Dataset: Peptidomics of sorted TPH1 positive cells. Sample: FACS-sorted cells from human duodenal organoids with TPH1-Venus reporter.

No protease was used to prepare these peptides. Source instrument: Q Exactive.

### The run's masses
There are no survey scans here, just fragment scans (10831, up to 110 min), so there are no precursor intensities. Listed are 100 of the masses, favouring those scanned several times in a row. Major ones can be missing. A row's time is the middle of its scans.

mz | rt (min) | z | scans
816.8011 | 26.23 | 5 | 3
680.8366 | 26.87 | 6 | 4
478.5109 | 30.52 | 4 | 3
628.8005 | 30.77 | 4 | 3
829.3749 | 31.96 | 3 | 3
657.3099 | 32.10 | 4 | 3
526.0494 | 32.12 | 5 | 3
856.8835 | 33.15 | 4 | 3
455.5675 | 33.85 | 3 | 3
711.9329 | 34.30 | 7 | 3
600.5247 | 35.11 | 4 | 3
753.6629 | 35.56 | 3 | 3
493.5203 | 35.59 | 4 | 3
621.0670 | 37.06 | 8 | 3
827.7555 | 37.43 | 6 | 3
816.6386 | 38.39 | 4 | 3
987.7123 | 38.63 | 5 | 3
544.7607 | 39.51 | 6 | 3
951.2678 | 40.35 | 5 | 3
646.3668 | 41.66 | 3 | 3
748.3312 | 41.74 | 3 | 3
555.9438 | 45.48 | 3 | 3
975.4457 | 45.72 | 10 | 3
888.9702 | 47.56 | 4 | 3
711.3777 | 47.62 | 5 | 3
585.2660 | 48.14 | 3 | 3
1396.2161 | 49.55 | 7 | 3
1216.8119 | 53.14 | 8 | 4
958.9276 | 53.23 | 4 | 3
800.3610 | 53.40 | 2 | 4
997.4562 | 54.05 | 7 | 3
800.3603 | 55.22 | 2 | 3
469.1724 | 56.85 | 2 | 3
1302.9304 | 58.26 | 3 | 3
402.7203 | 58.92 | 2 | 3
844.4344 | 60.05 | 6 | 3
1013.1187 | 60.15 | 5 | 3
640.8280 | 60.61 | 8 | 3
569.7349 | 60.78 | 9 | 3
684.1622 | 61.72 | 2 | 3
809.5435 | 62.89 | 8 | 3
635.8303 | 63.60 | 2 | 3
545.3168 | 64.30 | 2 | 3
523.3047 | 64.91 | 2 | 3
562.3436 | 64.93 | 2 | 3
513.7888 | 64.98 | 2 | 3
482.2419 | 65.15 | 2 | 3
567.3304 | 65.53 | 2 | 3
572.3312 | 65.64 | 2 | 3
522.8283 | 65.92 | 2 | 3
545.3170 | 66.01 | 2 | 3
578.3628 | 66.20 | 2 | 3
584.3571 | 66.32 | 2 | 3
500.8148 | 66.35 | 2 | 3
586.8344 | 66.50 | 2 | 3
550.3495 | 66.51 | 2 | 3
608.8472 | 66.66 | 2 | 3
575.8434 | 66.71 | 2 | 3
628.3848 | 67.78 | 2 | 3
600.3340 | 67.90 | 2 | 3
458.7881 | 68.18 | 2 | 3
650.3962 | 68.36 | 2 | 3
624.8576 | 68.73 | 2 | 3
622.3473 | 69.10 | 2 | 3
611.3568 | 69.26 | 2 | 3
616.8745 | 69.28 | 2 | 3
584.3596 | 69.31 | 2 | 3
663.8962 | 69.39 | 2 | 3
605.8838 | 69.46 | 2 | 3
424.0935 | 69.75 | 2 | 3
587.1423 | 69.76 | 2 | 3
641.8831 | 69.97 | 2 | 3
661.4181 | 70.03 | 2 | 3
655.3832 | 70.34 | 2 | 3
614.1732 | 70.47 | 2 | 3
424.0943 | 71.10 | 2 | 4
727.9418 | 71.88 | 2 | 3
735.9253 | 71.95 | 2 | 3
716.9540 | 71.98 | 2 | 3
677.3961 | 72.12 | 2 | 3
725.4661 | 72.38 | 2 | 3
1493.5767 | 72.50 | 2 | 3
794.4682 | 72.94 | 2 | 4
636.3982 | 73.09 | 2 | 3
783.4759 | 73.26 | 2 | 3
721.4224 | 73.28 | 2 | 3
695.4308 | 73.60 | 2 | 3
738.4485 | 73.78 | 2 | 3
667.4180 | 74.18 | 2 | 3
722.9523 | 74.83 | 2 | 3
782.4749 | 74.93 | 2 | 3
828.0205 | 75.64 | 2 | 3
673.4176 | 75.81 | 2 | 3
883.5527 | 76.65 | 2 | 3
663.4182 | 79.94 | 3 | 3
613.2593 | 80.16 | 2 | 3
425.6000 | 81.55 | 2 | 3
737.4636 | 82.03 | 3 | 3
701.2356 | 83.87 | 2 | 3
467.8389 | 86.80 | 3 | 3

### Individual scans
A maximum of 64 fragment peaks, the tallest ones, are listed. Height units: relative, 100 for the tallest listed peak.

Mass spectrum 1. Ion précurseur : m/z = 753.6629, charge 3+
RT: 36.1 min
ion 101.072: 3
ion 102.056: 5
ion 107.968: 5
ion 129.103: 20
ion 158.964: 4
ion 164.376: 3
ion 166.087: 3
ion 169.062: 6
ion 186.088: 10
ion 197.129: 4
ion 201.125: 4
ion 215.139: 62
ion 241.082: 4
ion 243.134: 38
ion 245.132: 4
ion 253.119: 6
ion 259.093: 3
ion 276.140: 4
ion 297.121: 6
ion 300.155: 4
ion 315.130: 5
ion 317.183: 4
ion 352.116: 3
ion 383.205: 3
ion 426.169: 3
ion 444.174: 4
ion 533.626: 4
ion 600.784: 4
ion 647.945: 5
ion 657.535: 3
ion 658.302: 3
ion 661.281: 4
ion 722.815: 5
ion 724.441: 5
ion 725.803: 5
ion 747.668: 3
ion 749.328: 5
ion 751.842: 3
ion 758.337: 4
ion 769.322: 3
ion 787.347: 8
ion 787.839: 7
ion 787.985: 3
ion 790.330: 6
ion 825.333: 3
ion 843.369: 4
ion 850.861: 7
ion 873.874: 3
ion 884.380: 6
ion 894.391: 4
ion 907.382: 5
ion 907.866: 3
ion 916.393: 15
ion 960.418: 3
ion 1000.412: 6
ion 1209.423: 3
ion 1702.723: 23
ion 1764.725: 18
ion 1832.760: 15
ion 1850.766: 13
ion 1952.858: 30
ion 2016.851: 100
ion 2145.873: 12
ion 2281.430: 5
Proposed peptide: LEGQEEEEDNRDSSM[Oxidation]KLSF (confidence 99%)
Fragment matches:
101.072 imm Q
102.056 imm E
166.087 y1
186.088 GQ internal
201.125 LS internal
215.139 a2
241.082 EE-H2O internal
243.134 b2
253.119 y2
259.093 EE internal
276.140 M[Oxidation]K internal
297.121 EGQ-H2O internal
300.155 b3
315.130 EGQ internal
444.174 EGQE internal
600.784 y10^2+
658.302 y11^2+
722.815 y12^2+
747.668 p-H2O^3+
787.347 y13^2+
907.382 y15-H2O^2+
907.866 y15-NH3^2+
916.393 y15^2+
1000.412 y17-NH3^2+
1702.723 y14
1952.858 y17-CH4SO
2016.851 y17
2145.873 y18

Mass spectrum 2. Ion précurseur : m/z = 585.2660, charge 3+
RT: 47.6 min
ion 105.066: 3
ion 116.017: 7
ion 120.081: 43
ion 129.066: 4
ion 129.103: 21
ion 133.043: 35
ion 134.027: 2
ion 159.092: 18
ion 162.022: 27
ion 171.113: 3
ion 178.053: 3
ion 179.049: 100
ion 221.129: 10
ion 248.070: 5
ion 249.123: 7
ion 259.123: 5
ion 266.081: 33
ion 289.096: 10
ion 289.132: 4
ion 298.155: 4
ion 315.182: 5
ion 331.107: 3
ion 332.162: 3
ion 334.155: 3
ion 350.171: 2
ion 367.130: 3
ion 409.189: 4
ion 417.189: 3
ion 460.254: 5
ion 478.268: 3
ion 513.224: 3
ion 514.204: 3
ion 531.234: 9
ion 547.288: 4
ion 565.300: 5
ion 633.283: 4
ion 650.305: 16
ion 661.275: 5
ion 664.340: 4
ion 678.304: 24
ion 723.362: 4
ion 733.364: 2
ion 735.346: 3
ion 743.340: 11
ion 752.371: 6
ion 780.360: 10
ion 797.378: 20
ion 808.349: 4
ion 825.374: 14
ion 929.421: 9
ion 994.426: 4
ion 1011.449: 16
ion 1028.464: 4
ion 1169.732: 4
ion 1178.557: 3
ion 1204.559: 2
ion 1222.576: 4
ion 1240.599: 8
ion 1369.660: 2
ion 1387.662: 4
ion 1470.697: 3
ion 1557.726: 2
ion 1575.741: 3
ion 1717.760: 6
Proposed peptide: AGC[Carbamidomethyl]KNFFWKTFTSC[Carbamidomethyl] (confidence 99%)
Fragment matches:
120.081 imm F
129.066 b2
133.043 imm C(cam)
159.092 imm W
179.049 y1
221.129 TF-CO internal
248.070 y2-H2O
249.123 TF internal
266.081 y2
289.096 b3
289.132 C[Carbamidomethyl]K internal
315.182 WK internal
332.162 TFT-H2O internal
334.155 FW internal
350.171 TFT internal
367.130 y3
409.189 NFF internal
417.189 b4
478.268 KTFT internal
513.224 b5-H2O
514.204 y4
531.234 b5
650.305 a6
661.275 b6-NH3
678.304 b6
743.340 y6
797.378 a7
808.349 b7-NH3
825.374 b7
929.421 y7
994.426 b8-NH3
1011.449 b8
1222.576 b10-H2O
1240.599 b10
1369.660 b11-H2O
1387.662 b11
1470.697 b12-H2O
1557.726 b13-H2O
1575.741 b13

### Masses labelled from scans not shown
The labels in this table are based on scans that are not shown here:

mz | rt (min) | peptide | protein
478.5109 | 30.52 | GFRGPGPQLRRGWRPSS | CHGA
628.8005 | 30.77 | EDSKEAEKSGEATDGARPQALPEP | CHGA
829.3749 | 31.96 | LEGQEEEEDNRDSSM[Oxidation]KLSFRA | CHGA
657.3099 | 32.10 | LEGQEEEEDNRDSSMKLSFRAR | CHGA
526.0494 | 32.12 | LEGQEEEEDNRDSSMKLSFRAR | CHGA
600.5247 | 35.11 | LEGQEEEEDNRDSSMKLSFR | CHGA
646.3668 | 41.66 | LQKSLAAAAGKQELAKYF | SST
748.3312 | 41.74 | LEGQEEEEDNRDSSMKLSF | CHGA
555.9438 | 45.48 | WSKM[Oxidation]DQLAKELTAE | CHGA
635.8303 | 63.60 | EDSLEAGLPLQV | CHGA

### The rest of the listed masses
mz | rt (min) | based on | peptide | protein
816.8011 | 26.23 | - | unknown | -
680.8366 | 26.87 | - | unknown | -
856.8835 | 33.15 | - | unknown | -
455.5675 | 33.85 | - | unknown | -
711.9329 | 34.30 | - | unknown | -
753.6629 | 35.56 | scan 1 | LEGQEEEEDNRDSSM[Oxidation]KLSF | CHGA
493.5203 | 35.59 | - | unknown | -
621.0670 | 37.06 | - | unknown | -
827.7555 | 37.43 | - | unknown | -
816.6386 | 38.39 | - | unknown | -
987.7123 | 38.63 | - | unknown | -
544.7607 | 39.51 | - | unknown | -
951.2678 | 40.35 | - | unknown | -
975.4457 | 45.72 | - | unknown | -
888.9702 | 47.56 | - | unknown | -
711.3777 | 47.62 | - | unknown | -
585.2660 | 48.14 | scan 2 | AGC[Carbamidomethyl]KNFFWKTFTSC[Carbamidomethyl] | SST
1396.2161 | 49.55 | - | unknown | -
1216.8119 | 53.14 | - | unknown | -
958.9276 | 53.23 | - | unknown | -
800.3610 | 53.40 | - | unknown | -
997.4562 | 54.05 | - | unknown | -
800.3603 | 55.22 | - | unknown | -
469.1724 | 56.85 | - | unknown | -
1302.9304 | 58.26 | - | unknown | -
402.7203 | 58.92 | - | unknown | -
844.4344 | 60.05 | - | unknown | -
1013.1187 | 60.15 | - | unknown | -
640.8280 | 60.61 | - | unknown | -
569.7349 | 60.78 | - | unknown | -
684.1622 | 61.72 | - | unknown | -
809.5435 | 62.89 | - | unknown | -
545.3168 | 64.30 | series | likely a PEG-type polymer or detergent, one of a series with steps of C2H4O | -
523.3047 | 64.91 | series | likely a PEG-type polymer or detergent, one of a series with steps of C2H4O | -
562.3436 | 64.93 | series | likely a PEG-type polymer or detergent, one of a series with steps of C2H4O | -
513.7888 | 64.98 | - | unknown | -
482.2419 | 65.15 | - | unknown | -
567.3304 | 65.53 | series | likely a PEG-type polymer or detergent, one of a series with steps of C2H4O | -
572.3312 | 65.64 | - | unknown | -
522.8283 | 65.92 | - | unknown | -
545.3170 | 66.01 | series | likely a PEG-type polymer or detergent, one of a series with steps of C2H4O | -
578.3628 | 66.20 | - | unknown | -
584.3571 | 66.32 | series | likely a PEG-type polymer or detergent, one of a series with steps of C2H4O | -
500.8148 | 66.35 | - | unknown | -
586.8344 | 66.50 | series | likely a PEG-type polymer or detergent, one of a series with steps of C2H4O | -
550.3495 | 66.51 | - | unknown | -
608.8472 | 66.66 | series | likely a PEG-type polymer or detergent, one of a series with steps of C2H4O | -
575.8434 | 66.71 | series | likely a PEG-type polymer or detergent, one of a series with steps of C2H4O | -
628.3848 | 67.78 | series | likely a PEG-type polymer or detergent, one of a series with steps of C2H4O | -
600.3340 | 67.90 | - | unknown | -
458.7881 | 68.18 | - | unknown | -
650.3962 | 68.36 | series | likely a PEG-type polymer or detergent, one of a series with steps of C2H4O | -
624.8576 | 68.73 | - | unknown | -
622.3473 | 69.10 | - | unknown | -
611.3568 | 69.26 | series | likely a PEG-type polymer or detergent, one of a series with steps of C2H4O | -
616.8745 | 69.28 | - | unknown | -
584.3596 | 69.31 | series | likely a PEG-type polymer or detergent, one of a series with steps of C2H4O | -
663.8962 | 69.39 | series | likely a PEG-type polymer or detergent, one of a series with steps of C2H4O | -
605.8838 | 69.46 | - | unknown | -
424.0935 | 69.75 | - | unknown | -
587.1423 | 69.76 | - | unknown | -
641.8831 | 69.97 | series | likely a PEG-type polymer or detergent, one of a series with steps of C2H4O | -
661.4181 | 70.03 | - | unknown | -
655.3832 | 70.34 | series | likely a PEG-type polymer or detergent, one of a series with steps of C2H4O | -
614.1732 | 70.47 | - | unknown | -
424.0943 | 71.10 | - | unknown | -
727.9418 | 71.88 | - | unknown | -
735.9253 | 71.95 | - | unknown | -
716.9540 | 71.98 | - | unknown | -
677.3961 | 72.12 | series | likely a PEG-type polymer or detergent, one of a series with steps of C2H4O | -
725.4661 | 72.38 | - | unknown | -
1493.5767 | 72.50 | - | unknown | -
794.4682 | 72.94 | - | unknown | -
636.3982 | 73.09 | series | likely a PEG-type polymer or detergent, one of a series with steps of C2H4O | -
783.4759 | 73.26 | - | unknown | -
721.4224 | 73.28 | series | likely a PEG-type polymer or detergent, one of a series with steps of C2H4O | -
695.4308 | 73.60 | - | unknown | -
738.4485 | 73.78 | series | likely a PEG-type polymer or detergent, one of a series with steps of C2H4O | -
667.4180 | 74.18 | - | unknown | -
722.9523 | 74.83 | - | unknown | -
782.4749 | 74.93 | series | likely a PEG-type polymer or detergent, one of a series with steps of C2H4O | -
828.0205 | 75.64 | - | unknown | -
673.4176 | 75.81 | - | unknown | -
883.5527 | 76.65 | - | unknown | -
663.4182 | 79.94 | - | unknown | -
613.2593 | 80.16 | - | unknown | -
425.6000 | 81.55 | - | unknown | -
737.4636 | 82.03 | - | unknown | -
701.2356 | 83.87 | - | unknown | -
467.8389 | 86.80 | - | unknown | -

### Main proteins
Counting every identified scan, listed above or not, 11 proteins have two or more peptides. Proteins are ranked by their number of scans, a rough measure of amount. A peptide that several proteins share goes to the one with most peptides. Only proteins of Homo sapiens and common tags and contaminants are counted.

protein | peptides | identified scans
Chromogranin-A (CHGA, P10645) | 48 | 145
Somatostatin (SST, P61278) | 14 | 24
Albumin (ALB, P02768) | 7 | 7
Secretogranin-1 (CHGB, P05060) | 3 | 5
Neuroendocrine convertase 1 (PCSK1, P29120) | 2 | 4
Thymosin beta-4 (TMSB4X, P62328) | 3 | 3
Fibrinogen beta chain (FGB, P02675) | 2 | 3
Histone H1.4 (H1-4, P10412) | 2 | 2
Secretogranin-2 (SCG2, P13521) | 2 | 2
Alpha-2-HS-glycoprotein (AHSG, P02765) | 2 | 2
Serotransferrin (TF, P02787) | 2 | 2